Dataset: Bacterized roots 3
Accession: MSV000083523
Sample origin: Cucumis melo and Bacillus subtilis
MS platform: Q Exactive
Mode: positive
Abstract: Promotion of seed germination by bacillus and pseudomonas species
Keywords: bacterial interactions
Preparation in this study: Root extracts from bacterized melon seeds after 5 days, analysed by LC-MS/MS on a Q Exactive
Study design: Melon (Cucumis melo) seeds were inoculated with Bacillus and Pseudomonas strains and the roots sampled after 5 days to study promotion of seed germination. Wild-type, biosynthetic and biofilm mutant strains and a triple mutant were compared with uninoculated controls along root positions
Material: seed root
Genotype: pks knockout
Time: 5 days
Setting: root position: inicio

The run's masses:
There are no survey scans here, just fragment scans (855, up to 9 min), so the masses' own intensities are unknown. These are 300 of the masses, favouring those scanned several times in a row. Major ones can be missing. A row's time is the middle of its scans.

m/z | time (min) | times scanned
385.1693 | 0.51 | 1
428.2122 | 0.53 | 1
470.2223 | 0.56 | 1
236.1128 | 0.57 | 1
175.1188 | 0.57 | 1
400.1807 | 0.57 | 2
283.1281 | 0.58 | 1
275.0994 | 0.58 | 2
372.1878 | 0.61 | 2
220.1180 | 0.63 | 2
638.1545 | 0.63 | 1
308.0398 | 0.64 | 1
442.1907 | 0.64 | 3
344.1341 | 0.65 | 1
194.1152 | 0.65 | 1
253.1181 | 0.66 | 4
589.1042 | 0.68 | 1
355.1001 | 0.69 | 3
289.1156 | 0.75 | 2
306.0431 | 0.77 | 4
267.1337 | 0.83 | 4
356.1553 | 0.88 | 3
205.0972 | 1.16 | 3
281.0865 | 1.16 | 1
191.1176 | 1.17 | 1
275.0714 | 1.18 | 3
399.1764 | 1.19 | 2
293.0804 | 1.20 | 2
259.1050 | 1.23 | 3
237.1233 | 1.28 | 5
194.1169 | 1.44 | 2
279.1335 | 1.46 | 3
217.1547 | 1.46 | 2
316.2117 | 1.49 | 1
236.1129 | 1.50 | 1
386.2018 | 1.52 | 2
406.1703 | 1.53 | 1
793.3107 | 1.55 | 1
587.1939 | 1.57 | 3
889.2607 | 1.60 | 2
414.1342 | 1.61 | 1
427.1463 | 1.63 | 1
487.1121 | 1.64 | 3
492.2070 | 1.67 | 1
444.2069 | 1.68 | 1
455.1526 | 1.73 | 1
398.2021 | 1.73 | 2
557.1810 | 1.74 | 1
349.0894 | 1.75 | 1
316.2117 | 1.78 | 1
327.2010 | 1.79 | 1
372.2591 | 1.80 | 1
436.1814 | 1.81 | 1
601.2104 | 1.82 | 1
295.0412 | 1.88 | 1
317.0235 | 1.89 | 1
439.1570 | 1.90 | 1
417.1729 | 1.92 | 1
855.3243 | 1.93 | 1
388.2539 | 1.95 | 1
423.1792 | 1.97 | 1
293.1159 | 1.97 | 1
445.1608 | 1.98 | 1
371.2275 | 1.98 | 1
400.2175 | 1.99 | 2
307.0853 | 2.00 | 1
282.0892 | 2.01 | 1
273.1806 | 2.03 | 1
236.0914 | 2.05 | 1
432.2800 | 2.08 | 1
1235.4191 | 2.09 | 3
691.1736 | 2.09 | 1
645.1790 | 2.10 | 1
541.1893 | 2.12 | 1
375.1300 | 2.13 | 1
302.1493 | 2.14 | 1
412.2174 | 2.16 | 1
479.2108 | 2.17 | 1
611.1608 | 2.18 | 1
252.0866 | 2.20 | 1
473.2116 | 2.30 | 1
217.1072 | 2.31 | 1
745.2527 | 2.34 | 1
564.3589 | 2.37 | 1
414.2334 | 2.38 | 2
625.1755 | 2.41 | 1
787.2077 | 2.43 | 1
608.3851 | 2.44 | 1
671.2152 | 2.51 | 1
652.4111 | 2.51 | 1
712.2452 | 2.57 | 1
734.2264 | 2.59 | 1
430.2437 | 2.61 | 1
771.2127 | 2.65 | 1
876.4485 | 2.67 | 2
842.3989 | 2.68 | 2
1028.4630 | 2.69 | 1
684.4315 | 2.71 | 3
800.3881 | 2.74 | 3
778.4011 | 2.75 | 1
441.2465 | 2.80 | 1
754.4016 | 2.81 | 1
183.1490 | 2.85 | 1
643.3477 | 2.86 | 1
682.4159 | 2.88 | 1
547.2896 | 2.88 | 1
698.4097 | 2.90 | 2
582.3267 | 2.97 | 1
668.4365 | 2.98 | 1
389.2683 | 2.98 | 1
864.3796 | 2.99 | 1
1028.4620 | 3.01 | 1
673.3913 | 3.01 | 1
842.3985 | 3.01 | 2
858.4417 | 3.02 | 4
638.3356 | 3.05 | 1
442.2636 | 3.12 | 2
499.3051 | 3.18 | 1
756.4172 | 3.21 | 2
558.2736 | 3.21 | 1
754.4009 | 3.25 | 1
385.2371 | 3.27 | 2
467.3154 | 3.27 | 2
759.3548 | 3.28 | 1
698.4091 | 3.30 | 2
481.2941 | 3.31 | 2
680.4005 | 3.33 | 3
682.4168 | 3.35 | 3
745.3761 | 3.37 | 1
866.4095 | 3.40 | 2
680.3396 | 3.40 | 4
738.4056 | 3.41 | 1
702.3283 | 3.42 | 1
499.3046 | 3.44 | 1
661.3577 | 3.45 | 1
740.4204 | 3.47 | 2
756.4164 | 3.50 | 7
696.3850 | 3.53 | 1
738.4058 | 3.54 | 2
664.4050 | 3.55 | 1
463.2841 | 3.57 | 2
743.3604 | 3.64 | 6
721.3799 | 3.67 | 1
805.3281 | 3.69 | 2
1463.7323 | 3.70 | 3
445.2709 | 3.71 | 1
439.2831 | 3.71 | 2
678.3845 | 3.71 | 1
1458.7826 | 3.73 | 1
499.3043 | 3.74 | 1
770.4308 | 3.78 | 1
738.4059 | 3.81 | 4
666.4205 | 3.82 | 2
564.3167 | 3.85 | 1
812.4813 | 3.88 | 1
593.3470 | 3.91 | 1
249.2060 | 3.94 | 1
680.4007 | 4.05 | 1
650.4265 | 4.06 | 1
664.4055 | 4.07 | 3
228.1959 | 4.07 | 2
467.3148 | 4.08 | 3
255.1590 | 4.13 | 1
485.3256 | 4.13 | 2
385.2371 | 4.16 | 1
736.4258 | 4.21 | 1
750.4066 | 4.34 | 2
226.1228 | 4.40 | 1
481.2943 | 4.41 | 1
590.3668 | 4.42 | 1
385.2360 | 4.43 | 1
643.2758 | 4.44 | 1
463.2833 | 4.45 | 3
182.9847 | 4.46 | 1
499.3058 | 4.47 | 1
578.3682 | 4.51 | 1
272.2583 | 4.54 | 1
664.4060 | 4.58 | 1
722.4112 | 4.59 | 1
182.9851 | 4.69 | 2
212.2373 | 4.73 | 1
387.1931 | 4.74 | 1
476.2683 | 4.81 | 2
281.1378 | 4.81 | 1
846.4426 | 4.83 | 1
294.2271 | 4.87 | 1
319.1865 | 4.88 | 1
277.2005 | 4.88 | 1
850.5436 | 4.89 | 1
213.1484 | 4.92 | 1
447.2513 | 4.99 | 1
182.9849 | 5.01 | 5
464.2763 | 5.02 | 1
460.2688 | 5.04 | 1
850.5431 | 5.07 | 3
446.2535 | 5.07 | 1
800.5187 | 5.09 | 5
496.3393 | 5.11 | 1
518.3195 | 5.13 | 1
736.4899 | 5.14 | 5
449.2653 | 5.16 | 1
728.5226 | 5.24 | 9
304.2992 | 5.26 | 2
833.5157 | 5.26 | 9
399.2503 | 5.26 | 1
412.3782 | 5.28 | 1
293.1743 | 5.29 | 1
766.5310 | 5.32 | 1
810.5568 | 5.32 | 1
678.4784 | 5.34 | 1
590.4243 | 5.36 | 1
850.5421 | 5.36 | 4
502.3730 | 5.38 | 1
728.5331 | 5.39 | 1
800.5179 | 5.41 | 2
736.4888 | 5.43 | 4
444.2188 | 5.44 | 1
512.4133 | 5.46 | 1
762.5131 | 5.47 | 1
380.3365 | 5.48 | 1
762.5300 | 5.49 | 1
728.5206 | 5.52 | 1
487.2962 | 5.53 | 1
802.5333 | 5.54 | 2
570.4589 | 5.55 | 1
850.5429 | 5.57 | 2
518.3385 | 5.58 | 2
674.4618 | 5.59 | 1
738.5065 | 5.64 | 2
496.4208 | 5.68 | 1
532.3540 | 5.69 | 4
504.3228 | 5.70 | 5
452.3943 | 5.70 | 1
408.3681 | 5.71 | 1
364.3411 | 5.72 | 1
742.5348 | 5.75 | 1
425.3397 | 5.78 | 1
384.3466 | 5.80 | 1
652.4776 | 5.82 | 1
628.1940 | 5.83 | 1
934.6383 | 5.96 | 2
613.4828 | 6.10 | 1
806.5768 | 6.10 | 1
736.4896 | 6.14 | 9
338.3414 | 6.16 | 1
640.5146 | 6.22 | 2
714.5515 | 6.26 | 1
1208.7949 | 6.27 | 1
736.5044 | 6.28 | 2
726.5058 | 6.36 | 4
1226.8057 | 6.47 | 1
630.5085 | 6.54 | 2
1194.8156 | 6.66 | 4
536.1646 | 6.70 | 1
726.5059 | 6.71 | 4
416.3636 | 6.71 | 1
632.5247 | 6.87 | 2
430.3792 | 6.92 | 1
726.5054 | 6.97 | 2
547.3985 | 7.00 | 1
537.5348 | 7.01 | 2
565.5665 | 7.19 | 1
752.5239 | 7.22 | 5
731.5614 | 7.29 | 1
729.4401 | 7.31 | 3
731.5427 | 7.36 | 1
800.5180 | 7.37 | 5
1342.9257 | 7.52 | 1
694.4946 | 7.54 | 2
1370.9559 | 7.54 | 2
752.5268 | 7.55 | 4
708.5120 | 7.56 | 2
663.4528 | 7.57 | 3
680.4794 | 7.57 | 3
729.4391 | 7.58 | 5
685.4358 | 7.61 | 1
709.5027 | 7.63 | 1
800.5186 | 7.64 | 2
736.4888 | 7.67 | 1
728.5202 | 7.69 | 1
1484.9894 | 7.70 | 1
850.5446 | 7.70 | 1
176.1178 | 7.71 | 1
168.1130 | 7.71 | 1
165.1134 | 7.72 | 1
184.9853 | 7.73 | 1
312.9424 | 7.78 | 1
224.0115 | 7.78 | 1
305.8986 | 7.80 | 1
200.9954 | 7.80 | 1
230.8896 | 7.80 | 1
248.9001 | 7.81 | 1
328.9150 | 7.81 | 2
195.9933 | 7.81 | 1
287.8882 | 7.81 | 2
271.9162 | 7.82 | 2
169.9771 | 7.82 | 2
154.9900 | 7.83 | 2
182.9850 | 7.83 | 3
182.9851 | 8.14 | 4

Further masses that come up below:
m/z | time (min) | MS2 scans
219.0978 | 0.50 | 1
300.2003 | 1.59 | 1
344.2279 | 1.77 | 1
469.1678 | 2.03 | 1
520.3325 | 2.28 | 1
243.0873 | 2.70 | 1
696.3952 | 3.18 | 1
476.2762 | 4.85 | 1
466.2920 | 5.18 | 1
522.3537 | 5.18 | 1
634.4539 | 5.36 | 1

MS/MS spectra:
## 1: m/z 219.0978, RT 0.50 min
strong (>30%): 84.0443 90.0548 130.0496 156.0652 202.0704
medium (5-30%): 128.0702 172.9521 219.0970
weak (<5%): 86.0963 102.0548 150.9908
[M+H]+, C8H14N2O5, CC(NC(=O)CCC(N)C(=O)O)C(=O)O, Gamma-Glutamylalanine [level 2].
Peaks:
- 219.0970 C8H15N2O5+ precursor
- 202.0704 C8H12NO5+
- 156.0652 C7H10NO3+
- 130.0496 C5H8NO3+
- 128.0702 C6H10NO2+
- 102.0548 C4H8NO2+ from *CCC(N)C(=O)O
- 90.0548 C3H8NO2+
- 84.0443 C4H6NO+

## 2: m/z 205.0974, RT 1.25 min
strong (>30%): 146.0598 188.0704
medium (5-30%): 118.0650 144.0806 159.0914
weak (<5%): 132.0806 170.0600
[M+H]+ of Tryptophan (C11H12N2O2); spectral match. NC(Cc1c[nH]c2ccccc12)C(=O)O The isomer O=C(O)CNCc1c[nH]c2ccccc12 fits about as well.
Peaks:
- 188.0704 C11H10NO2+
- 170.0600 C11H8NO+
- 159.0914 C10H11N2+
- 146.0598 C9H8NO+
- 144.0806 C10H10N+
- 132.0806 C9H10N+
- 118.0650 C8H8N+

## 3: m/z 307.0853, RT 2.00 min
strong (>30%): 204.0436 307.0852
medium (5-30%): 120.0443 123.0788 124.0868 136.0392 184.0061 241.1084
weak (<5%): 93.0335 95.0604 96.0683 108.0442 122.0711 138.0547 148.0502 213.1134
Likely Cc1cc(C)nc(NS(=O)(=O)c2ccc(NC=O)cc2)n1 (C13H14N4O3S, [M+H]+).
Ranked candidates for C13H14N4O3S [M+H]+:
- Cc1cc(C)nc(NS(=O)(=O)c2ccc(NC=O)cc2)n1 (0.73)
- something else (0.27)
Peaks:
- 307.0852 C13H15N4O3S+ precursor
- 241.1084 C13H13N4O+
- 213.1134 C12H13N4+
- 204.0436 C6H10N3O3S+
- 184.0061 C7H6NO3S+ from *S(=O)(=O)c1ccc(NC=O)cc1
- 148.0502 C7H6N3O+
- 138.0547 C7H8NO2+
- 136.0392 C7H6NO2+
- 124.0868 C6H10N3+ from *Nc1nc(C)cc(C)n1
- 123.0788 C6H9N3+•
- 122.0711 C6H8N3+ from *Nc1nc(C)cc(C)n1
- 120.0443 C7H6NO+ from *c1ccc(NC=O)cc1
- 108.0442 C6H6NO+
- 93.0335 C6H5O+

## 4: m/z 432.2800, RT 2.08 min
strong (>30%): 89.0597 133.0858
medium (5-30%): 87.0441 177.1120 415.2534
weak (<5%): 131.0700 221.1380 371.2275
Likely Nonaethylene glycol, OCCOCCOCCOCCOCCOCCOCCOCCOCCO (C18H38O10, [M+NH4]+).
Ranked candidates for C18H38O10 [M+NH4]+:
- Nonaethylene glycol, OCCOCCOCCOCCOCCOCCOCCOCCOCCO (0.88)
- something else (0.12)
Peaks:
- 415.2534 C18H39O10+
- 177.1120 C8H17O4+ from *CCOCCOCCOCCO
- 133.0858 C6H13O3+ from *CCOCCOCCO
- 89.0597 C4H9O2+ from *CCOCCO
- 87.0441 C4H7O2+

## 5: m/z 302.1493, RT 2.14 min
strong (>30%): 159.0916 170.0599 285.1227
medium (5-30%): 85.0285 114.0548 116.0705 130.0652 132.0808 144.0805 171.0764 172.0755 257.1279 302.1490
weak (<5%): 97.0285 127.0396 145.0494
Level 3: C16H19N3O3 | [M+H]+ | trp-pro or isomer | NC(Cc1c[nH]c2ccccc12)C(=O)N1CCCC1C(=O)O.
Peaks:
- 302.1490 C16H20N3O3+ precursor
- 285.1227 C16H17N2O3+
- 257.1279 C15H17N2O2+
- 170.0599 C11H8NO+
- 159.0916 C10H11N2+
- 144.0805 C10H10N+
- 132.0808 C9H10N+

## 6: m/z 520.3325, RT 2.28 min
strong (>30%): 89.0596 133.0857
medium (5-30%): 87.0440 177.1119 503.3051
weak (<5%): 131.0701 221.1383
C22H46O12, seen as [M+NH4]+. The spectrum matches undecaethylene glycol, OCCOCCOCCOCCOCCOCCOCCOCCOCCOCCOCCO (MSI level 2). Isomers are not excluded.
Peaks:
- 503.3051 C22H47O12+
- 221.1383 C10H21O5+ from *CCOCCOCCOCCOCCO
- 177.1119 C8H17O4+ from *CCOCCOCCOCCO
- 133.0857 C6H13O3+ from *CCOCCOCCO
- 131.0701 C6H11O3+
- 89.0596 C4H9O2+ from *CCOCCO
- 87.0440 C4H7O2+

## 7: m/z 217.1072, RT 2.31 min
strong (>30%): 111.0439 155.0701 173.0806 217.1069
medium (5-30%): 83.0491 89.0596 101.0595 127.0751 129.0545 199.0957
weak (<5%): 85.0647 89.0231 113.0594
[M+H]+ of C10H16O5; best candidate, uncertain: Lactone G (AA-DEG), O=C1CCCCC(=O)OCCOCCO1.
Ranked candidates for C10H16O5 [M+H]+:
- Lactone G (AA-DEG), O=C1CCCCC(=O)OCCOCCO1 (0.63)
- something else (0.37)
Peaks:
- 217.1069 C10H17O5+ precursor
- 199.0957 C10H15O4+
- 173.0806 C8H13O4+
- 155.0701 C8H11O3+
- 129.0545 C6H9O3+
- 127.0751 C7H11O2+
- 111.0439 C6H7O2+
- 101.0595 C5H9O2+
- 89.0596 C4H9O2+
- 83.0491 C5H7O+

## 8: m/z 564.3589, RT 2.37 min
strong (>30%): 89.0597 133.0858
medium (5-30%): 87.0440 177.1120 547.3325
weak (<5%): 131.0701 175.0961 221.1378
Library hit: dodecaethylene glycol; C24H50O13; [M+NH4]+; OCCOCCOCCOCCOCCOCCOCCOCCOCCOCCOCCOCCO.
Peaks:
- 547.3325 C24H51O13+
- 221.1378 C10H21O5+ from *CCOCCOCCOCCOCCO
- 177.1120 C8H17O4+ from *CCOCCOCCOCCO
- 175.0961 C8H15O4+
- 133.0858 C6H13O3+ from *CCOCCOCCO
- 131.0701 C6H11O3+
- 89.0597 C4H9O2+ from *CCOCCO
- 87.0440 C4H7O2+

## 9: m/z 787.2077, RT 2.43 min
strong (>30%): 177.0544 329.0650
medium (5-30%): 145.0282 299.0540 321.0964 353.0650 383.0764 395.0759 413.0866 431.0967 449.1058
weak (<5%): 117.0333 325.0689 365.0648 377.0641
COc1cc(C=CC(=O)OCC2OC(OC3C(c4c(O)cc5oc(-c6ccc(O)c(O)c6)cc(=O)c5c4O)OC(CO)C(O)C3O)C(O)C(O)C2O)ccc1O or a close isomer (C37H38O19, [M+H]+). Likely class: Flavonoids.
Ranked candidates for C37H38O19 [M+H]+:
- COc1cc(C=CC(=O)OCC2OC(OC3C(c4c(O)cc5oc(-c6ccc(O)c(O)c6)cc(=O)c5c4O)OC(CO)C(O)C3O)C(O)C(O)C2O)ccc1O (0.19)
- 7-O-(6-feruoylglucosyl)isoorientin, COc1cc(C=CC(=O)OCC2OC(Oc3cc4oc(-c5ccc(O)c(O)c5)cc(=O)c4c(O)c3C3OC(CO)C(O)C(O)C3O)C(O)C(O)C2O)ccc1O (0.08)
- something else (0.73)
Peaks:
- 449.1058 C21H21O11+
- 431.0967 C21H19O10+
- 413.0866 C21H17O9+
- 395.0759 C21H15O8+
- 383.0764 C20H15O8+
- 353.0650 C19H13O7+
- 329.0650 C17H13O7+
- 325.0689 C18H13O6+
- 321.0964 C16H17O7+
- 299.0540 C16H11O6+
- 177.0544 C10H9O3+
- 145.0282 C9H5O2+

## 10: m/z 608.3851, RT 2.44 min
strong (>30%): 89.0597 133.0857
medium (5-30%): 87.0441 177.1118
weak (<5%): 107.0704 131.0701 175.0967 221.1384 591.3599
Tentative: HO-PEG13-OH (C26H54O14, [M+NH4]+), OCCOCCOCCOCCOCCOCCOCCOCCOCCOCCOCCOCCOCCO, or a close isomer.
Peaks:
- 221.1384 C10H21O5+
- 177.1118 C8H17O4+
- 133.0857 C6H13O3+
- 89.0597 C4H9O2+
- 87.0441 C4H7O2+

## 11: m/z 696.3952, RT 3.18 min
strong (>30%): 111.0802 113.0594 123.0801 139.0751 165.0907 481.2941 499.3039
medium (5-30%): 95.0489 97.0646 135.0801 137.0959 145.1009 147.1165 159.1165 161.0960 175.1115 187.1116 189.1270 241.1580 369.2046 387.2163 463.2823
C36H54O12, [M+NH4]+: arvenin III or an isomer (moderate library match). CC(C)(O)C=CC(=O)C(C)(O)C1C(O)CC2(C)C3CC=C4C(CC(OC5OC(CO)C(O)C(O)C5O)C(=O)C4(C)C)C3(C)C(=O)CC12C.
Peaks:
- 499.3039 C30H43O6+
- 387.2163 C23H31O5+
- 369.2046 C23H29O4+
- 241.1580 C17H21O+
- 189.1270 C13H17O+
- 187.1116 C13H15O+
- 175.1115 C12H15O+
- 161.0960 C11H13O+
- 159.1165 C12H15+
- 147.1165 C11H15+
- 145.1009 C11H13+
- 139.0751 C8H11O2+
- 137.0959 C9H13O+
- 135.0801 C9H11O+
- 123.0801 C8H11O+
- 113.0594 C6H9O2+
- 111.0802 C7H11O+
- 97.0646 C6H9O+
- 95.0489 C6H7O+

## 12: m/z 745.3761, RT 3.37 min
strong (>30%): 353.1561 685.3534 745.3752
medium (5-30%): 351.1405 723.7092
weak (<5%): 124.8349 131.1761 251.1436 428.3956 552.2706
Tentatively CC(=O)OC(C)(C)C=CC(=O)C(C)(O)C1C(O)CC2(C)C3CC=C4C(CC(OC5OC(CO)C(O)C(O)C5O)C(O)C4(C)C)C3(C)C(=O)CC12C or a related isomer (C38H58O13, [M+Na]+).
Ranked candidates for C38H58O13 [M+Na]+:
- CC(=O)OC(C)(C)C=CC(=O)C(C)(O)C1C(O)CC2(C)C3CC=C4C(CC(OC5OC(CO)C(O)C(O)C5O)C(O)C4(C)C)C3(C)C(=O)CC12C (0.37)
- CC(=O)OC(C)(C)C=CC(=O)C(C)(O)C1C(O)CC2(C)C3CC=C4C(CC(O)C(OC5OC(CO)C(O)C(O)C5O)C4(C)C)C3(C)C(=O)CC12C (in silico) (0.04)
- something else (0.59)
Peaks:
- 745.3752 C38H58NaO13+ precursor
- 685.3534 C36H54NaO11+
- 353.1561 C16H26NaO7+
- 351.1405 C16H24NaO7+
- 251.1436 C18H19O+

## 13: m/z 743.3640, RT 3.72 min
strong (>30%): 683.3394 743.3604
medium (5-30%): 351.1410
Likely Cucurbitacin B 2-O-beta-D-glucoside, CC(=O)OC(C)(C)C=CC(=O)C(C)(O)C1C(O)CC2(C)C3CC=C4C(CC(OC5OC(CO)C(O)C(O)C5O)C(=O)C4(C)C)C3(C)C(=O)CC12C or a close isomer (C38H56O13, [M+Na]+).
Ranked candidates for C38H56O13 [M+Na]+:
- Cucurbitacin B 2-O-beta-D-glucoside, CC(=O)OC(C)(C)C=CC(=O)C(C)(O)C1C(O)CC2(C)C3CC=C4C(CC(OC5OC(CO)C(O)C(O)C5O)C(=O)C4(C)C)C3(C)C(=O)CC12C (0.49)
- CC(=O)OC(C)(C)C=CC(=O)C(C)(O)C1C(OC2OC(CO)C(O)C(O)C2O)CC2(C)C3CC=C4C(CC(O)C(=O)C4(C)C)C3(C)C(=O)CC12C (0.05)
- CC(=O)OC(C)(C)C=CC(=O)C(C)(O)C1C(O)CC2(C)C3CC=C4C(CC5OC6OC(CO)C(O)C(O)C6OC5(O)C4(C)C)C3(C)C(=O)CC12C (0.05)
- something else (0.41)
Peaks:
- 743.3604 C38H56NaO13+ precursor
- 683.3394 C36H52NaO11+
- 351.1410 C16H24NaO7+

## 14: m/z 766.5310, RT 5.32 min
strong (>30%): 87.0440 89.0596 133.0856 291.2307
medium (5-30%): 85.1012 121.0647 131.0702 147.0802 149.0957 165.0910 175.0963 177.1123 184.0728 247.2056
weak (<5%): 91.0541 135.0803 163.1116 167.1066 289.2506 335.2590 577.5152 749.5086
Tentatively CCCCCCCCCc1ccc(OCCOCCOCCOCCOCCOCCOCCOCCOCCOCCOCCOCCO)cc1 or a related isomer (C39H72O13, [M+NH4]+).
Ranked candidates for C39H72O13 [M+NH4]+:
- CCCCCCCCCc1ccc(OCCOCCOCCOCCOCCOCCOCCOCCOCCOCCOCCOCCO)cc1 (0.33)
- CCCCCCC(C)(C)c1ccc(OCCOCCOCCOCCOCCOCCOCCOCCOCCOCCOCCOCCO)cc1 (0.04)
- something else (0.63)
Peaks:
- 291.2307 C19H31O2+
- 247.2056 C17H27O+
- 177.1123 C8H17O4+
- 175.0963 C8H15O4+
- 165.0910 C10H13O2+
- 149.0957 C10H13O+
- 147.0802 C10H11O+
- 133.0856 C6H13O3+
- 131.0702 C6H11O3+
- 121.0647 C8H9O+
- 89.0596 C4H9O2+
- 87.0440 C4H7O2+
- 85.1012 C6H13+

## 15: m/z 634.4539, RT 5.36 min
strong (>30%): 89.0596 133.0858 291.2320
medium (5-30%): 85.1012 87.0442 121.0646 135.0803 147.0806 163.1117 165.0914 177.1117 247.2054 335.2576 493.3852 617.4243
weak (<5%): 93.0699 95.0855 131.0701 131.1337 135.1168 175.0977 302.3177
[M+NH4]+ of C33H60O10. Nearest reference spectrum Nonoxynol-9, CCCCCCCCCc1ccc(OCCOCCOCCOCCOCCOCCOCCOCCOCCO)cc1; the fit is partial, so an isomer is as likely.
Peaks:
- 617.4243 C33H61O10+
- 335.2576 C21H35O3+
- 291.2320 C19H31O2+
- 247.2054 C17H27O+
- 177.1117 C8H17O4+
- 165.0914 C10H13O2+
- 163.1117 C11H15O+
- 147.0806 C10H11O+
- 135.0803 C9H11O+
- 133.0858 C6H13O3+
- 131.0701 C6H11O3+
- 121.0646 C8H9O+
- 93.0699 C7H9+
- 89.0596 C4H9O2+
- 87.0442 C4H7O2+
- 85.1012 C6H13+

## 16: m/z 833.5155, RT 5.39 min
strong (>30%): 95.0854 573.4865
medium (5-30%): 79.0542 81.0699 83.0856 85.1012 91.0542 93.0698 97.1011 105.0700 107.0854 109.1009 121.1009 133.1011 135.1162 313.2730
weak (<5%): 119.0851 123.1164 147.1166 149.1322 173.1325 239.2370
A weak lead: PI 34:3, C43H77O13P, [M+H]+.
Peaks:
- 573.4865 C37H65O4+
- 313.2730 C19H37O3+
- 239.2370 C16H31O+
- 135.1162 C10H15+
- 133.1011 C10H13+
- 121.1009 C9H13+
- 109.1009 C8H13+
- 107.0854 C8H11+
- 105.0700 C8H9+
- 97.1011 C7H13+
- 95.0854 C7H11+
- 93.0698 C7H9+
- 91.0542 C7H7+
- 85.1012 C6H13+
- 83.0856 C6H11+
- 81.0699 C6H9+
- 79.0542 C6H7+

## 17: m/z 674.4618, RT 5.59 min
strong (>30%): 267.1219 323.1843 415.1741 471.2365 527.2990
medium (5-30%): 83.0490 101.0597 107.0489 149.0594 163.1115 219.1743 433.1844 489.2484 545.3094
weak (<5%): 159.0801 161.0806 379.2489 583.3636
Likely CC(C)(C)c1cc(CCC(=O)OCC(CO)(CO)COC(=O)CCc2cc(C(C)(C)C)c(O)c(C(C)(C)C)c2)cc(C(C)(C)C)c1O (C39H60O8, [M+NH4]+). Likely class: Benzene and substituted derivatives.
Ranked candidates for C39H60O8 [M+NH4]+:
- CC(C)(C)c1cc(CCC(=O)OCC(CO)(CO)COC(=O)CCc2cc(C(C)(C)C)c(O)c(C(C)(C)C)c2)cc(C(C)(C)C)c1O (0.77)
- something else (0.23)
Peaks:
- 545.3094 C31H45O8+
- 489.2484 C27H37O8+
- 433.1844 C23H29O8+
- 323.1843 C18H27O5+
- 267.1219 C14H19O5+
- 219.1743 C15H23O+ from *Cc1cc(C(C)(C)C)c(O)c(C(C)(C)C)c1
- 163.1115 C11H15O+
- 161.0806 C7H13O4+
- 159.0801 C11H11O+
- 149.0594 C9H9O2+
- 107.0489 C7H7O+ hydroxybenzyl
- 101.0597 C5H9O2+
- 83.0490 C5H7O+

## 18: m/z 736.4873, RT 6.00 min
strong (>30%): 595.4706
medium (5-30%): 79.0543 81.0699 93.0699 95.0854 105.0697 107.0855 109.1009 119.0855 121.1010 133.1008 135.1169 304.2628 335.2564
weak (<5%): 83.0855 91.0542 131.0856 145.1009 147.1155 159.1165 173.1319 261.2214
Level 3: PE 36:6 | C41H70NO8P | [M+H]+.
Peaks:
- 595.4706 C39H63O4+
- 335.2564 C21H35O3+
- 304.2628 C20H34NO+
- 135.1169 C10H15+
- 133.1008 C10H13+
- 131.0856 C10H11+
- 121.1010 C9H13+
- 119.0855 C9H11+
- 109.1009 C8H13+
- 107.0855 C8H11+
- 105.0697 C8H9+
- 95.0854 C7H11+
- 93.0699 C7H9+
- 91.0542 C7H7+
- 81.0699 C6H9+
- 79.0543 C6H7+

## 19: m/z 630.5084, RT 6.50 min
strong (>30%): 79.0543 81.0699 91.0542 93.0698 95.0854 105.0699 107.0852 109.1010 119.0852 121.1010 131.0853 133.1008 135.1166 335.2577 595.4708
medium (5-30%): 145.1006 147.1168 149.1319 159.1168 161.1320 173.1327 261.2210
[M+NH4]+ of DG 18:3_18:3, C39H64O5 (rule-based lipid annotation).
Peaks:
- 595.4708 C39H63O4+
- 335.2577 C21H35O3+
- 261.2210 C18H29O+
- 173.1327 C13H17+
- 161.1320 C12H17+
- 159.1168 C12H15+
- 149.1319 C11H17+
- 147.1168 C11H15+
- 145.1006 C11H13+
- 135.1166 C10H15+
- 133.1008 C10H13+
- 131.0853 C10H11+
- 121.1010 C9H13+
- 119.0852 C9H11+
- 109.1010 C8H13+
- 107.0852 C8H11+
- 105.0699 C8H9+
- 95.0854 C7H11+
- 93.0698 C7H9+
- 91.0542 C7H7+
- 81.0699 C6H9+
- 79.0543 C6H7+

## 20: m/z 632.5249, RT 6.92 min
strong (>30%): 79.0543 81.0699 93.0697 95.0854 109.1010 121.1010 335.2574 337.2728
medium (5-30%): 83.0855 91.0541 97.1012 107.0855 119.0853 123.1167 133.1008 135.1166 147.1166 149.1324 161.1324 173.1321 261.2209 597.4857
Fragments are those of a diacylglycerol. Mass fits DG 18:2_18:3, C39H66O5, as [M+NH4]+.
Peaks:
- 597.4857 C39H65O4+
- 337.2728 C21H37O3+
- 335.2574 C21H35O3+
- 261.2209 C18H29O+
- 173.1321 C13H17+
- 161.1324 C12H17+
- 149.1324 C11H17+
- 147.1166 C11H15+
- 135.1166 C10H15+
- 133.1008 C10H13+
- 123.1167 C9H15+
- 121.1010 C9H13+
- 119.0853 C9H11+
- 109.1010 C8H13+
- 107.0855 C8H11+
- 97.1012 C7H13+
- 95.0854 C7H11+
- 93.0697 C7H9+
- 91.0541 C7H7+
- 83.0855 C6H11+
- 81.0699 C6H9+
- 79.0543 C6H7+

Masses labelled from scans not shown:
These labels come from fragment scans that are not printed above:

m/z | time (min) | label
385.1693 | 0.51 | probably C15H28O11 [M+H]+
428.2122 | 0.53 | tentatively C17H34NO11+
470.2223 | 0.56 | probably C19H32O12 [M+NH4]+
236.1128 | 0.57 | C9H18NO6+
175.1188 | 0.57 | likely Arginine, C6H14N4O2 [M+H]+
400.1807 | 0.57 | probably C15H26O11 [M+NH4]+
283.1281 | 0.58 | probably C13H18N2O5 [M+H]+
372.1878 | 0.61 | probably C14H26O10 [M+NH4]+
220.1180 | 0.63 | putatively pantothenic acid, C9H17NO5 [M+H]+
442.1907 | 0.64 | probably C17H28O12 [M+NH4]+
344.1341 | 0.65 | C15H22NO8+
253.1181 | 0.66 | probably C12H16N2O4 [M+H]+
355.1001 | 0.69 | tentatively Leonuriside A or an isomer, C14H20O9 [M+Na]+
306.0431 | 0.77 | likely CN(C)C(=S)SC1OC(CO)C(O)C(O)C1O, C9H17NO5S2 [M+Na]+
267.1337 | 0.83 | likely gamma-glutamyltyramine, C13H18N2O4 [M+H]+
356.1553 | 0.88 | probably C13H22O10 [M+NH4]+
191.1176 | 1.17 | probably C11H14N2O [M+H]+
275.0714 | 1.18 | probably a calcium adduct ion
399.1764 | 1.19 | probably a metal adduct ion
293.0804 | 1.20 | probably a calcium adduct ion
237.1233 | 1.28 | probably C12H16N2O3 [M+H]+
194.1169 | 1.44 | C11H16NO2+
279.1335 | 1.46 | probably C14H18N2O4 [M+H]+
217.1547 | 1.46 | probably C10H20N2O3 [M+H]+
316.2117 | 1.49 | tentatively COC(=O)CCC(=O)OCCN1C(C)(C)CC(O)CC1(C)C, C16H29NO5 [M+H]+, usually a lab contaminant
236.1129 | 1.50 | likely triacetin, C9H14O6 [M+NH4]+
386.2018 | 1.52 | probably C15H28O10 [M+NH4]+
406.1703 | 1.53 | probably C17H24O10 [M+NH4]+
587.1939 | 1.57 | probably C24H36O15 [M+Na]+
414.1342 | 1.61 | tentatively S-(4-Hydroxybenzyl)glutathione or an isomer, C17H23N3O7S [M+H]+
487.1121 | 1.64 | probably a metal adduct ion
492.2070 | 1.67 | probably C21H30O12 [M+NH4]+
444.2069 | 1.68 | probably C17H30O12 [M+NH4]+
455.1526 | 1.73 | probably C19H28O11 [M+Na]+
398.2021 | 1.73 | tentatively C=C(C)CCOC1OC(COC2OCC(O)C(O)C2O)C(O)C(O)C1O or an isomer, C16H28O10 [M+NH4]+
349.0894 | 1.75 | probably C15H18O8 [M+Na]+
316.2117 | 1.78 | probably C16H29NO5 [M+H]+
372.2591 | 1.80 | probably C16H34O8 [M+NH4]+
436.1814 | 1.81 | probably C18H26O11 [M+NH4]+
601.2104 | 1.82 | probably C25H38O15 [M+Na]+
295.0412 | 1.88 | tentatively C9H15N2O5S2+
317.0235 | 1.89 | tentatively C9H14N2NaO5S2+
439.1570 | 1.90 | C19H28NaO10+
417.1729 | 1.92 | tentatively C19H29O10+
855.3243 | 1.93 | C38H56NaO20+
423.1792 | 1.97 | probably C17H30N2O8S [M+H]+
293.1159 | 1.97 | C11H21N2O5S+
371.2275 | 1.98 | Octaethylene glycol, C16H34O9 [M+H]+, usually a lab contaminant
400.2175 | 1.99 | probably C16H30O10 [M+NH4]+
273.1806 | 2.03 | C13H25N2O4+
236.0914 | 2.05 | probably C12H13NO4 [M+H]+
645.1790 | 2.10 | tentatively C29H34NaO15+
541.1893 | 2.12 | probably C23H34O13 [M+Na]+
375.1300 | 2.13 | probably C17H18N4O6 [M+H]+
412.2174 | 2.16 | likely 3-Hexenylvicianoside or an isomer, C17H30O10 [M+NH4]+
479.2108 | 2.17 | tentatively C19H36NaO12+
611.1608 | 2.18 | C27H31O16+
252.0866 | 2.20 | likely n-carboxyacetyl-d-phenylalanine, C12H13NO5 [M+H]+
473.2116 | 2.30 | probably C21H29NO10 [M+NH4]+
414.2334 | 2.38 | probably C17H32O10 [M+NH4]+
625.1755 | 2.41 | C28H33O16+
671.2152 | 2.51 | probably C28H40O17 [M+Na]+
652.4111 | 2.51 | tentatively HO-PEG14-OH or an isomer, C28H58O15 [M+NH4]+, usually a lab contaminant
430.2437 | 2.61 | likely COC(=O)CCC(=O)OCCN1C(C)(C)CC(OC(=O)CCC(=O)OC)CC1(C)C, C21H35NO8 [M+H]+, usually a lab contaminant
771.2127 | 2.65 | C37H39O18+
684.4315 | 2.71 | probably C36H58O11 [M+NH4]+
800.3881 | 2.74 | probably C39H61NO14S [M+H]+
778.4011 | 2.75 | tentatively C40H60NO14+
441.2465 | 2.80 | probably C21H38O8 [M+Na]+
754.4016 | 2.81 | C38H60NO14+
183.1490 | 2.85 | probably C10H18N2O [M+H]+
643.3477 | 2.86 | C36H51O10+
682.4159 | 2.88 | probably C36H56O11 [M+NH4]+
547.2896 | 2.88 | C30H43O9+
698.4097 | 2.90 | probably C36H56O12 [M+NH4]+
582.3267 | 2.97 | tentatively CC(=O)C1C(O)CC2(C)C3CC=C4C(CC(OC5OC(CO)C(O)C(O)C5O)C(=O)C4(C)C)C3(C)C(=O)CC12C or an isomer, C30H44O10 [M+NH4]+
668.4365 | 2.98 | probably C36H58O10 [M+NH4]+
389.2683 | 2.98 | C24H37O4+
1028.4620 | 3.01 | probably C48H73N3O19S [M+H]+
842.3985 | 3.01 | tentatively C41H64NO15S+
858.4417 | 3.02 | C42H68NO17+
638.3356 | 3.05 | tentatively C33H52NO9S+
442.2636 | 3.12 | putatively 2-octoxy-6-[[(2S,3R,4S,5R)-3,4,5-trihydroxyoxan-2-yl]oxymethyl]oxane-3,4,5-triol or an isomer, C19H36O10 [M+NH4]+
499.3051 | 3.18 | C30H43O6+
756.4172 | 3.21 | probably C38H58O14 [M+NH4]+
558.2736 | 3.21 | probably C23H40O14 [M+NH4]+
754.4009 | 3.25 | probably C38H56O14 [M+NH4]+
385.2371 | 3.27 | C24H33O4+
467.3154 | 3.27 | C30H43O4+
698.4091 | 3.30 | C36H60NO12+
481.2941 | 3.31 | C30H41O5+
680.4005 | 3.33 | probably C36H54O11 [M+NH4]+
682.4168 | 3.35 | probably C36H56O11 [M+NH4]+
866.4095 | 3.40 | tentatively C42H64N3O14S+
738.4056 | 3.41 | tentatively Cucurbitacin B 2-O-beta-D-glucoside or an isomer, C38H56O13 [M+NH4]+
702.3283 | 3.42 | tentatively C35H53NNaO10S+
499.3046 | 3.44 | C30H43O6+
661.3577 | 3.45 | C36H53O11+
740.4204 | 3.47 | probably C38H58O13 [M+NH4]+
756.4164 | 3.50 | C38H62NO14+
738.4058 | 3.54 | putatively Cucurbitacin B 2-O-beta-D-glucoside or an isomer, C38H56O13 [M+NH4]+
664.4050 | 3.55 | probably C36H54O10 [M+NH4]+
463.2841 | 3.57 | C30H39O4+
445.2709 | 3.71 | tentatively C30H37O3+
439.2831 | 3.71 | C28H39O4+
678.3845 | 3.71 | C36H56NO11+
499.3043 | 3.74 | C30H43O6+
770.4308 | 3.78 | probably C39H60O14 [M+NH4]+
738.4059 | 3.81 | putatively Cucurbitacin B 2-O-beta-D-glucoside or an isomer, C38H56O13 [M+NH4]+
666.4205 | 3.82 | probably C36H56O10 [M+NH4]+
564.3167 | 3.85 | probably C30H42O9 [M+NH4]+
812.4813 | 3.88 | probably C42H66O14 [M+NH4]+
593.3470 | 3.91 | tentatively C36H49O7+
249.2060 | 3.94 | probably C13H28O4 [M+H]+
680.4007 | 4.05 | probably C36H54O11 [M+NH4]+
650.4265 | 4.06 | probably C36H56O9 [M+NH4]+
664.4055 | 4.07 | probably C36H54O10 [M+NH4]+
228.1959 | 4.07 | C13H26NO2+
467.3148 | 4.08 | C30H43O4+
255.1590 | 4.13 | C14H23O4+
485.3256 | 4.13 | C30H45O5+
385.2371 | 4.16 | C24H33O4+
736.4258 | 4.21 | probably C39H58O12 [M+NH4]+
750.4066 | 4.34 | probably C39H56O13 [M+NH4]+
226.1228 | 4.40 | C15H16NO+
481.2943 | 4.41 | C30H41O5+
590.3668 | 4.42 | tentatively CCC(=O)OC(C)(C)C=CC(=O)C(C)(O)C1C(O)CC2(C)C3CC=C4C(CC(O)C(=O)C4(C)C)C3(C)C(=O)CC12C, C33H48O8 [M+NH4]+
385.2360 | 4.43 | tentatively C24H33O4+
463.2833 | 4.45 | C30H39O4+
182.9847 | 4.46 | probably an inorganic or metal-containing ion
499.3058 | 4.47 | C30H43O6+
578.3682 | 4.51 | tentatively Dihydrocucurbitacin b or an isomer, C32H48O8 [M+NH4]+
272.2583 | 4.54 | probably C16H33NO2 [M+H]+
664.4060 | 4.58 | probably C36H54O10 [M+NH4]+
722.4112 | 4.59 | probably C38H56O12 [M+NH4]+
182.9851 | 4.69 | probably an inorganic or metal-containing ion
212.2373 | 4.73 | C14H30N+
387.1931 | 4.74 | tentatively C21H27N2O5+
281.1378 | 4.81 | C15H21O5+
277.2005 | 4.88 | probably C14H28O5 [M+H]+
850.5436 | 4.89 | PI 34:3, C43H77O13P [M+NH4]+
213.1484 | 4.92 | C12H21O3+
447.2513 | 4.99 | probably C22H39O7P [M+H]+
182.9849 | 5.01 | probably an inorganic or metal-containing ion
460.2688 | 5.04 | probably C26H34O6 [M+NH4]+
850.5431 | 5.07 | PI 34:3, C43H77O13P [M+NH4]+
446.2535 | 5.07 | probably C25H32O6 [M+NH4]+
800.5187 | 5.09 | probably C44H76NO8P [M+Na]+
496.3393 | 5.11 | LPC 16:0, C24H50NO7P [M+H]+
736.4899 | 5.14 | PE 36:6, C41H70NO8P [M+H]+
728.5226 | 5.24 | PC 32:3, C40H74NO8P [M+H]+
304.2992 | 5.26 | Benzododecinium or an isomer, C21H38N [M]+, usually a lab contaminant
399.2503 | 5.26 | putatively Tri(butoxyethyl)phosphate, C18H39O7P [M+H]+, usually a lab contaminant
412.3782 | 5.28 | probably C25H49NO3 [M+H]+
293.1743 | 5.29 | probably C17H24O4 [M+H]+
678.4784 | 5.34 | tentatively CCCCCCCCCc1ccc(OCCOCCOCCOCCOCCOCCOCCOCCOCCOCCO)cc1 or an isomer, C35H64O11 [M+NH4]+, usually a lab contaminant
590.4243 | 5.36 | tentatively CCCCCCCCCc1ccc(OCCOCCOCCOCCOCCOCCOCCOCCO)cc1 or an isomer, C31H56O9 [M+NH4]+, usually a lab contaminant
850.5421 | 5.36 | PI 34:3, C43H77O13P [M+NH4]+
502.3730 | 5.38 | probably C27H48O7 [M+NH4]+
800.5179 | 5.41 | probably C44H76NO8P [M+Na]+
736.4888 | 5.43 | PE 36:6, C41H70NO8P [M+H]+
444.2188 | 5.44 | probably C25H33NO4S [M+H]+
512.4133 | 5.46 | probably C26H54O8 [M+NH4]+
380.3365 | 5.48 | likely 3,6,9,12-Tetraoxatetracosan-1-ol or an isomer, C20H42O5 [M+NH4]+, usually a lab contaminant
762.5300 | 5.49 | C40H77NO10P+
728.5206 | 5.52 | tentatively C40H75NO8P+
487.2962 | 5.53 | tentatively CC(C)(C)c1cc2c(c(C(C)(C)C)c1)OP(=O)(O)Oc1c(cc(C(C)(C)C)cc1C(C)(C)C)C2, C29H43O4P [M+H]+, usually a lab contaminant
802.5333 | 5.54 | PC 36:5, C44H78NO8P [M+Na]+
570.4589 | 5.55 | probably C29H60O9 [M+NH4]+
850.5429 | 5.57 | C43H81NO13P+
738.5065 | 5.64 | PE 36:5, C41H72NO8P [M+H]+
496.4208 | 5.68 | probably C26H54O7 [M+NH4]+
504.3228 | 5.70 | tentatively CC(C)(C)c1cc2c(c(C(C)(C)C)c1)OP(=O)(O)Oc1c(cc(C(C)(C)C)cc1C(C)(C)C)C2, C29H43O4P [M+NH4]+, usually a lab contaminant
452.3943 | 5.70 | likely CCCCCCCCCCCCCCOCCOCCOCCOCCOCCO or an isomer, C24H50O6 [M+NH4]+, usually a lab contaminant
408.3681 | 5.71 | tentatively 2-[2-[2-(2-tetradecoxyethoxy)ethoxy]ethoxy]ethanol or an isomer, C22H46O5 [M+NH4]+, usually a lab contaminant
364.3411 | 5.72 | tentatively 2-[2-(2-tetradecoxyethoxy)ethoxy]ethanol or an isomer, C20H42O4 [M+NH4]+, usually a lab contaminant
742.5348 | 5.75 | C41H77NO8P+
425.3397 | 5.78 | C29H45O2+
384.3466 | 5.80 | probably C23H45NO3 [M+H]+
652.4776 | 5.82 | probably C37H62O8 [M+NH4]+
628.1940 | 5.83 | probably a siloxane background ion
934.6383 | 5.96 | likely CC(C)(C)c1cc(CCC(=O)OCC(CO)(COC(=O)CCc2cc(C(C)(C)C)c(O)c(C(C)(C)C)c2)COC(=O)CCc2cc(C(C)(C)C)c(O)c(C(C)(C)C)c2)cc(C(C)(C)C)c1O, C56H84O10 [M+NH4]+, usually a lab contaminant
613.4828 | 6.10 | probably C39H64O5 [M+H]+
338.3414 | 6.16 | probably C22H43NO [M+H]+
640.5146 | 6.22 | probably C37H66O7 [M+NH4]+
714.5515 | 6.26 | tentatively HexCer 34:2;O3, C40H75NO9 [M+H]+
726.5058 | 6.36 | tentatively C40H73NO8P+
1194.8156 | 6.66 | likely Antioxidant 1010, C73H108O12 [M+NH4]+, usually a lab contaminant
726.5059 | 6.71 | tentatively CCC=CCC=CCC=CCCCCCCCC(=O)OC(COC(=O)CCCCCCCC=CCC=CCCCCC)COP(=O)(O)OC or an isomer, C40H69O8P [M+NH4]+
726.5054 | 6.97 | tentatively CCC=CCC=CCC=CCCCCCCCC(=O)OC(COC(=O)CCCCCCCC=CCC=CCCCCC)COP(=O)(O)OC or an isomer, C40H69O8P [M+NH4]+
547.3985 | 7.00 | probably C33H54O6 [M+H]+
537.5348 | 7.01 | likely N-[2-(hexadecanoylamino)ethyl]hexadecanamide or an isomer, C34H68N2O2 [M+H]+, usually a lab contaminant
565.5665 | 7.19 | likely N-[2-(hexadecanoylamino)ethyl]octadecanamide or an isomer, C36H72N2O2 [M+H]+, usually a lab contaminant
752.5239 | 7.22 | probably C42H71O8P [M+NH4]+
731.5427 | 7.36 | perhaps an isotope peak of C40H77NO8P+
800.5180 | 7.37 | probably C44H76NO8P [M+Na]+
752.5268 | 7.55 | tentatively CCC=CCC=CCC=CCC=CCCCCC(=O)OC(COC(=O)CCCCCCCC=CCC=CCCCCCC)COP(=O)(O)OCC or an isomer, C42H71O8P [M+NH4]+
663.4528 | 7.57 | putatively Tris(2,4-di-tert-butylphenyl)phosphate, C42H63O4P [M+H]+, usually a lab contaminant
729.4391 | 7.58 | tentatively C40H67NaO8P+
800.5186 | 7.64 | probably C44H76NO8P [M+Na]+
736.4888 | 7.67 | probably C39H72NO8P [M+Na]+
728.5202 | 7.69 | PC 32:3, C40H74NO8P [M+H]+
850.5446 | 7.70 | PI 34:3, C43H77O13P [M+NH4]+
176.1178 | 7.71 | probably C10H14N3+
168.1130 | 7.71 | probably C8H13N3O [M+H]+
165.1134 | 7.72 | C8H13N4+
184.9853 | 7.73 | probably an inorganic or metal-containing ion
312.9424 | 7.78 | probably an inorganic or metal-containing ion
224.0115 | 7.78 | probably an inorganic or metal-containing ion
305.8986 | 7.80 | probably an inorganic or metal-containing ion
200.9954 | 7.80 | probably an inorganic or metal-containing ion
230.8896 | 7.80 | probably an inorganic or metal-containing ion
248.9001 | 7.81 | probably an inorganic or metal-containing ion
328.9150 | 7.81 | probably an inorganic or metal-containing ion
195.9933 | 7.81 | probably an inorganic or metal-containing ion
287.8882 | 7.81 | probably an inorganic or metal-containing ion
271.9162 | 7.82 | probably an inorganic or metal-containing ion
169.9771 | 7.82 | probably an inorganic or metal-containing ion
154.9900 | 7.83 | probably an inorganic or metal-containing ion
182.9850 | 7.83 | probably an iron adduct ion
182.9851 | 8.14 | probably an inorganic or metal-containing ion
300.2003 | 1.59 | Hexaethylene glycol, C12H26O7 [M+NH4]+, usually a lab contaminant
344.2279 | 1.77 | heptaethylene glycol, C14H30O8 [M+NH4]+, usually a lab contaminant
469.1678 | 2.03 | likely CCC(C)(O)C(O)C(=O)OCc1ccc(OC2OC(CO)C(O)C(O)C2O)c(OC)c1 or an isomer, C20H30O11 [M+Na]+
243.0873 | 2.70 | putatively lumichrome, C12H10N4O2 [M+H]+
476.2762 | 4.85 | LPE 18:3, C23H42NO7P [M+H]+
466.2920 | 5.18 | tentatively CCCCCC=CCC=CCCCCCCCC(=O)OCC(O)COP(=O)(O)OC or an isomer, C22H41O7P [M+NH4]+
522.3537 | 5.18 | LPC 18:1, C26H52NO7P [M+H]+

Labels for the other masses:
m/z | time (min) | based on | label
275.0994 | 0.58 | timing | probably [M+Na]+ of the molecule that gives 253.1181 (C12H16N2O4)
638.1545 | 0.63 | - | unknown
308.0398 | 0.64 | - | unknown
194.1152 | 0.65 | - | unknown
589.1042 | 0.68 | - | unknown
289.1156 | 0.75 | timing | probably [M+Na]+ of the molecule that gives 267.1337 (likely gamma-glutamyltyramine)
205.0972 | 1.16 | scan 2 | putatively Tryptophan or an isomer, C11H12N2O2 [M+H]+
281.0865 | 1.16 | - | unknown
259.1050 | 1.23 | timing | probably [M+Na]+ of the molecule that gives 237.1233 (C12H16N2O3)
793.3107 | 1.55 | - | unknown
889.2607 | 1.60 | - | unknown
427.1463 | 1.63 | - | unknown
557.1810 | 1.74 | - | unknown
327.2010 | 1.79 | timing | probably [M+H]+ of the molecule that gives 344.2279 (heptaethylene glycol), usually a lab contaminant
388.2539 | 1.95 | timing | probably [M+NH4]+ of the molecule that gives 371.2275 (Octaethylene glycol), usually a lab contaminant
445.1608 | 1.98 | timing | probably [M+Na]+ of the molecule that gives 423.1792 (C17H30N2O8S)
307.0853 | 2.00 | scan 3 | likely Cc1cc(C)nc(NS(=O)(=O)c2ccc(NC=O)cc2)n1, C13H14N4O3S [M+H]+
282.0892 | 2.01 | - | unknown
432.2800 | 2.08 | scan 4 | likely Nonaethylene glycol, C18H38O10 [M+NH4]+, usually a lab contaminant
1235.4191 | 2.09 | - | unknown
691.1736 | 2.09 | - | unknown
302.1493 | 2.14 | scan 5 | tentatively trp-pro or an isomer, C16H19N3O3 [M+H]+
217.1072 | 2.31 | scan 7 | tentatively Lactone G (AA-DEG), C10H16O5 [M+H]+, usually a lab contaminant
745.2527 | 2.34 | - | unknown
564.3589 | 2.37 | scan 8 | putatively dodecaethylene glycol, C24H50O13 [M+NH4]+, usually a lab contaminant
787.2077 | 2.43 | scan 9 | COc1cc(C=CC(=O)OCC2OC(OC3C(c4c(O)cc5oc(-c6ccc(O)c(O)c6)cc(=O)c5c4O)OC(CO)C(O)C3O)C(O)C(O)C2O)ccc1O or an isomer, C37H38O19 [M+H]+
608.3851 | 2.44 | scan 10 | tentatively HO-PEG13-OH or an isomer, C26H54O14 [M+NH4]+, usually a lab contaminant
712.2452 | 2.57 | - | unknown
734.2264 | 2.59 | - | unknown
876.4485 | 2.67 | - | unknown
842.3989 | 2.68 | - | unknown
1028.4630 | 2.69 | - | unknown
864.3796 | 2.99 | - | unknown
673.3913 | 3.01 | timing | probably [M+Na]+ of the molecule that gives 668.4365 (C36H58O10)
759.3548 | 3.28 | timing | probably [M+Na]+ of the molecule that gives 754.4009 (C38H56O14)
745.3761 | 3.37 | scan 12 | tentatively CC(=O)OC(C)(C)C=CC(=O)C(C)(O)C1C(O)CC2(C)C3CC=C4C(CC(OC5OC(CO)C(O)C(O)C5O)C(O)C4(C)C)C3(C)C(=O)CC12C or an isomer, C38H58O13 [M+Na]+
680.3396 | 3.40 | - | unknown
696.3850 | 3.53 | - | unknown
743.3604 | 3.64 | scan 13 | likely Cucurbitacin B 2-O-beta-D-glucoside or an isomer, C38H56O13 [M+Na]+
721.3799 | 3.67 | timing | probably [M+H]+ of the molecule that gives 743.3604 (likely Cucurbitacin B 2-O-beta-D-glucoside or an isomer)
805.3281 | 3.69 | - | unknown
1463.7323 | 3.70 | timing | probably [2M+Na]+ of the molecule that gives 743.3604 (likely Cucurbitacin B 2-O-beta-D-glucoside or an isomer)
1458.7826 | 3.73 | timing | probably [2M+NH4]+ of the molecule that gives 738.4059 (putatively Cucurbitacin B 2-O-beta-D-glucoside or an isomer)
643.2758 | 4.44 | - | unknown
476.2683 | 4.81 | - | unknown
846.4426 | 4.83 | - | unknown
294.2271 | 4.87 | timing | probably [M+NH4]+ of the molecule that gives 277.2005 (C14H28O5)
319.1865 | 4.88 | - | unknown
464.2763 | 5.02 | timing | probably [M+NH4]+ of the molecule that gives 447.2513 (C22H39O7P)
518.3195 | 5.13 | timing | probably [M+Na]+ of the molecule that gives 496.3393 (LPC 16:0)
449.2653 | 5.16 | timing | probably [M+H]+ of the molecule that gives 466.2920 (tentatively CCCCCC=CCC=CCCCCCCCC(=O)OCC(O)COP(=O)(O)OC or an isomer)
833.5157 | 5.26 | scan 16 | tentatively PI 34:3, C43H77O13P [M+H]+
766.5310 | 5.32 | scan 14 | tentatively CCCCCCCCCc1ccc(OCCOCCOCCOCCOCCOCCOCCOCCOCCOCCOCCOCCO)cc1 or an isomer, C39H72O13 [M+NH4]+, usually a lab contaminant
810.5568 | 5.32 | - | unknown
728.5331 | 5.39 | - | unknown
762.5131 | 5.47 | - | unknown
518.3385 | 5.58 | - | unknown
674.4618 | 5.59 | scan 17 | likely CC(C)(C)c1cc(CCC(=O)OCC(CO)(CO)COC(=O)CCc2cc(C(C)(C)C)c(O)c(C(C)(C)C)c2)cc(C(C)(C)C)c1O, C39H60O8 [M+NH4]+, usually a lab contaminant
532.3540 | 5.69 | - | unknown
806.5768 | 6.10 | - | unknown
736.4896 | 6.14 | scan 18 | PE 36:6, C41H70NO8P [M+H]+
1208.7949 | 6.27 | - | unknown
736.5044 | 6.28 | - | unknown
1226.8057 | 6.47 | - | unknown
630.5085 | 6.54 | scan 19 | DG 18:3_18:3, C39H64O5 [M+NH4]+
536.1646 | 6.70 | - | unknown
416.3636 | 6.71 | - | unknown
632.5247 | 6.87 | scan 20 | DG 18:2_18:3, C39H66O5 [M+NH4]+
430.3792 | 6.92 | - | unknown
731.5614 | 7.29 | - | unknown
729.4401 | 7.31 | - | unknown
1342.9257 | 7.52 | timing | probably [2M+NH4]+ of the molecule that gives 663.4528 (putatively Tris(2,4-di-tert-butylphenyl)phosphate), usually a lab contaminant
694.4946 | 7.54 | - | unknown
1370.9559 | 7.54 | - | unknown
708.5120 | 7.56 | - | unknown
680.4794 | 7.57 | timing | probably [M+NH4]+ of the molecule that gives 663.4528 (putatively Tris(2,4-di-tert-butylphenyl)phosphate), usually a lab contaminant
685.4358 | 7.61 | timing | probably [M+Na]+ of the molecule that gives 663.4528 (putatively Tris(2,4-di-tert-butylphenyl)phosphate), usually a lab contaminant
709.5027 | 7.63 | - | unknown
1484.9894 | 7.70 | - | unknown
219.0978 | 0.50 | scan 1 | putatively Gamma-Glutamylalanine, C8H14N2O5 [M+H]+
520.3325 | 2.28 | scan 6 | putatively undecaethylene glycol, C22H46O12 [M+NH4]+, usually a lab contaminant
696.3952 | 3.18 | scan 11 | tentatively arvenin III or an isomer, C36H54O12 [M+NH4]+
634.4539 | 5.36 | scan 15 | tentatively Nonoxynol-9 or an isomer, C33H60O10 [M+NH4]+, usually a lab contaminant

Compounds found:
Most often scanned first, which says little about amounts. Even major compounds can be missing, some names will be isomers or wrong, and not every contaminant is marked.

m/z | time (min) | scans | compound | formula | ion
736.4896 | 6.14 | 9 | PE 36:6 | C41H70NO8P | [M+H]+
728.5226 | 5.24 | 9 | PC 32:3 | C40H74NO8P | [M+H]+
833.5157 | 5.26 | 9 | tentatively PI 34:3 | C43H77O13P | [M+H]+
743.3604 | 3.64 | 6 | likely Cucurbitacin B 2-O-beta-D-glucoside or an isomer | C38H56O13 | [M+Na]+
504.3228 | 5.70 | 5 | tentatively CC(C)(C)c1cc2c(c(C(C)(C)C)c1)OP(=O)(O)Oc1c(cc(C(C)(C)C)cc1C(C)(C)C)C2, usually a lab contaminant | C29H43O4P | [M+NH4]+
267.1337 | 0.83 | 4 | likely gamma-glutamyltyramine | C13H18N2O4 | [M+H]+
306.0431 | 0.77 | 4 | likely CN(C)C(=S)SC1OC(CO)C(O)C(O)C1O | C9H17NO5S2 | [M+Na]+
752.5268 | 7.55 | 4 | tentatively CCC=CCC=CCC=CCC=CCCCCC(=O)OC(COC(=O)CCCCCCCC=CCC=CCCCCCC)COP(=O)(O)OCC or an isomer | C42H71O8P | [M+NH4]+
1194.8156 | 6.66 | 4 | likely Antioxidant 1010, usually a lab contaminant | C73H108O12 | [M+NH4]+
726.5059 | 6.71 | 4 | tentatively CCC=CCC=CCC=CCCCCCCCC(=O)OC(COC(=O)CCCCCCCC=CCC=CCCCCC)COP(=O)(O)OC or an isomer | C40H69O8P | [M+NH4]+
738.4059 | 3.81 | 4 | putatively Cucurbitacin B 2-O-beta-D-glucoside or an isomer | C38H56O13 | [M+NH4]+
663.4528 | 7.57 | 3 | putatively Tris(2,4-di-tert-butylphenyl)phosphate, usually a lab contaminant | C42H63O4P | [M+H]+
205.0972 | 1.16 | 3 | putatively Tryptophan or an isomer | C11H12N2O2 | [M+H]+
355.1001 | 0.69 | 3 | tentatively Leonuriside A or an isomer | C14H20O9 | [M+Na]+
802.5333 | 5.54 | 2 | PC 36:5 | C44H78NO8P | [M+Na]+
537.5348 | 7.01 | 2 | likely N-[2-(hexadecanoylamino)ethyl]hexadecanamide or an isomer, usually a lab contaminant | C34H68N2O2 | [M+H]+
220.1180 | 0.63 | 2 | putatively pantothenic acid | C9H17NO5 | [M+H]+
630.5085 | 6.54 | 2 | DG 18:3_18:3 | C39H64O5 | [M+NH4]+
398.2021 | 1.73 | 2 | tentatively C=C(C)CCOC1OC(COC2OCC(O)C(O)C2O)C(O)C(O)C1O or an isomer | C16H28O10 | [M+NH4]+
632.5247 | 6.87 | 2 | DG 18:2_18:3 | C39H66O5 | [M+NH4]+
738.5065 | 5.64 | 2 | PE 36:5 | C41H72NO8P | [M+H]+
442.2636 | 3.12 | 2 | putatively 2-octoxy-6-[[(2S,3R,4S,5R)-3,4,5-trihydroxyoxan-2-yl]oxymethyl]oxane-3,4,5-triol or an isomer | C19H36O10 | [M+NH4]+
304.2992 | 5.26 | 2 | Benzododecinium or an isomer, usually a lab contaminant | C21H38N | [M]+
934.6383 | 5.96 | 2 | likely CC(C)(C)c1cc(CCC(=O)OCC(CO)(COC(=O)CCc2cc(C(C)(C)C)c(O)c(C(C)(C)C)c2)COC(=O)CCc2cc(C(C)(C)C)c(O)c(C(C)(C)C)c2)cc(C(C)(C)C)c1O, usually a lab contaminant | C56H84O10 | [M+NH4]+
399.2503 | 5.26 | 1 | putatively Tri(butoxyethyl)phosphate, usually a lab contaminant | C18H39O7P | [M+H]+
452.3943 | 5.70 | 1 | likely CCCCCCCCCCCCCCOCCOCCOCCOCCOCCO or an isomer, usually a lab contaminant | C24H50O6 | [M+NH4]+
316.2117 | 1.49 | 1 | tentatively COC(=O)CCC(=O)OCCN1C(C)(C)CC(O)CC1(C)C, usually a lab contaminant | C16H29NO5 | [M+H]+
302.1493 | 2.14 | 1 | tentatively trp-pro or an isomer | C16H19N3O3 | [M+H]+
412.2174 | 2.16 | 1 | likely 3-Hexenylvicianoside or an isomer | C17H30O10 | [M+NH4]+
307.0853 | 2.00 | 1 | likely Cc1cc(C)nc(NS(=O)(=O)c2ccc(NC=O)cc2)n1 | C13H14N4O3S | [M+H]+
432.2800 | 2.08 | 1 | likely Nonaethylene glycol, usually a lab contaminant | C18H38O10 | [M+NH4]+
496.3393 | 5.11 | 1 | LPC 16:0 | C24H50NO7P | [M+H]+
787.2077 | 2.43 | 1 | COc1cc(C=CC(=O)OCC2OC(OC3C(c4c(O)cc5oc(-c6ccc(O)c(O)c6)cc(=O)c5c4O)OC(CO)C(O)C3O)C(O)C(O)C2O)ccc1O or an isomer | C37H38O19 | [M+H]+
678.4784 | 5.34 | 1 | tentatively CCCCCCCCCc1ccc(OCCOCCOCCOCCOCCOCCOCCOCCOCCOCCO)cc1 or an isomer, usually a lab contaminant | C35H64O11 | [M+NH4]+
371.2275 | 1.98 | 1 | Octaethylene glycol, usually a lab contaminant | C16H34O9 | [M+H]+
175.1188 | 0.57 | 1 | likely Arginine | C6H14N4O2 | [M+H]+
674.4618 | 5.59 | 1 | likely CC(C)(C)c1cc(CCC(=O)OCC(CO)(CO)COC(=O)CCc2cc(C(C)(C)C)c(O)c(C(C)(C)C)c2)cc(C(C)(C)C)c1O, usually a lab contaminant | C39H60O8 | [M+NH4]+
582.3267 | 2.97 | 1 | tentatively CC(=O)C1C(O)CC2(C)C3CC=C4C(CC(OC5OC(CO)C(O)C(O)C5O)C(=O)C4(C)C)C3(C)C(=O)CC12C or an isomer | C30H44O10 | [M+NH4]+
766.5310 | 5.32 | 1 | tentatively CCCCCCCCCc1ccc(OCCOCCOCCOCCOCCOCCOCCOCCOCCOCCOCCOCCO)cc1 or an isomer, usually a lab contaminant | C39H72O13 | [M+NH4]+
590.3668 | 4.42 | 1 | tentatively CCC(=O)OC(C)(C)C=CC(=O)C(C)(O)C1C(O)CC2(C)C3CC=C4C(CC(O)C(=O)C4(C)C)C3(C)C(=O)CC12C | C33H48O8 | [M+NH4]+
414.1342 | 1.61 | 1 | tentatively S-(4-Hydroxybenzyl)glutathione or an isomer | C17H23N3O7S | [M+H]+
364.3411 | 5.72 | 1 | tentatively 2-[2-(2-tetradecoxyethoxy)ethoxy]ethanol or an isomer, usually a lab contaminant | C20H42O4 | [M+NH4]+
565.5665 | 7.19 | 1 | likely N-[2-(hexadecanoylamino)ethyl]octadecanamide or an isomer, usually a lab contaminant | C36H72N2O2 | [M+H]+
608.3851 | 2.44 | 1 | tentatively HO-PEG13-OH or an isomer, usually a lab contaminant | C26H54O14 | [M+NH4]+
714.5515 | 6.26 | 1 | tentatively HexCer 34:2;O3 | C40H75NO9 | [M+H]+
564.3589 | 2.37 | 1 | putatively dodecaethylene glycol, usually a lab contaminant | C24H50O13 | [M+NH4]+
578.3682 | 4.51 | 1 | tentatively Dihydrocucurbitacin b or an isomer | C32H48O8 | [M+NH4]+
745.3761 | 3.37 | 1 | tentatively CC(=O)OC(C)(C)C=CC(=O)C(C)(O)C1C(O)CC2(C)C3CC=C4C(CC(OC5OC(CO)C(O)C(O)C5O)C(O)C4(C)C)C3(C)C(=O)CC12C or an isomer | C38H58O13 | [M+Na]+
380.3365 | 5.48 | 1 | likely 3,6,9,12-Tetraoxatetracosan-1-ol or an isomer, usually a lab contaminant | C20H42O5 | [M+NH4]+
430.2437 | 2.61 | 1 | likely COC(=O)CCC(=O)OCCN1C(C)(C)CC(OC(=O)CCC(=O)OC)CC1(C)C, usually a lab contaminant | C21H35NO8 | [M+H]+
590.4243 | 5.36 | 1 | tentatively CCCCCCCCCc1ccc(OCCOCCOCCOCCOCCOCCOCCOCCO)cc1 or an isomer, usually a lab contaminant | C31H56O9 | [M+NH4]+
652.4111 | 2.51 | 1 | tentatively HO-PEG14-OH or an isomer, usually a lab contaminant | C28H58O15 | [M+NH4]+
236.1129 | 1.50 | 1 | likely triacetin | C9H14O6 | [M+NH4]+
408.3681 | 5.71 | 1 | tentatively 2-[2-[2-(2-tetradecoxyethoxy)ethoxy]ethoxy]ethanol or an isomer, usually a lab contaminant | C22H46O5 | [M+NH4]+
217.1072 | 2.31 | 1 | tentatively Lactone G (AA-DEG), usually a lab contaminant | C10H16O5 | [M+H]+
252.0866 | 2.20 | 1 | likely n-carboxyacetyl-d-phenylalanine | C12H13NO5 | [M+H]+
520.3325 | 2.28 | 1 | putatively undecaethylene glycol, usually a lab contaminant | C22H46O12 | [M+NH4]+
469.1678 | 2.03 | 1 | likely CCC(C)(O)C(O)C(=O)OCc1ccc(OC2OC(CO)C(O)C(O)C2O)c(OC)c1 or an isomer | C20H30O11 | [M+Na]+
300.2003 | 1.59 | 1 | Hexaethylene glycol, usually a lab contaminant | C12H26O7 | [M+NH4]+
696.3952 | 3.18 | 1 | tentatively arvenin III or an isomer | C36H54O12 | [M+NH4]+
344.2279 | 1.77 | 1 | heptaethylene glycol, usually a lab contaminant | C14H30O8 | [M+NH4]+
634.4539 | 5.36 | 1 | tentatively Nonoxynol-9 or an isomer, usually a lab contaminant | C33H60O10 | [M+NH4]+
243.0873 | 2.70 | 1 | putatively lumichrome | C12H10N4O2 | [M+H]+
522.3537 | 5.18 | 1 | LPC 18:1 | C26H52NO7P | [M+H]+
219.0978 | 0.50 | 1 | putatively Gamma-Glutamylalanine | C8H14N2O5 | [M+H]+
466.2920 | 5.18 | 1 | tentatively CCCCCC=CCC=CCCCCCCCC(=O)OCC(O)COP(=O)(O)OC or an isomer | C22H41O7P | [M+NH4]+
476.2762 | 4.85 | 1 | LPE 18:3 | C23H42NO7P | [M+H]+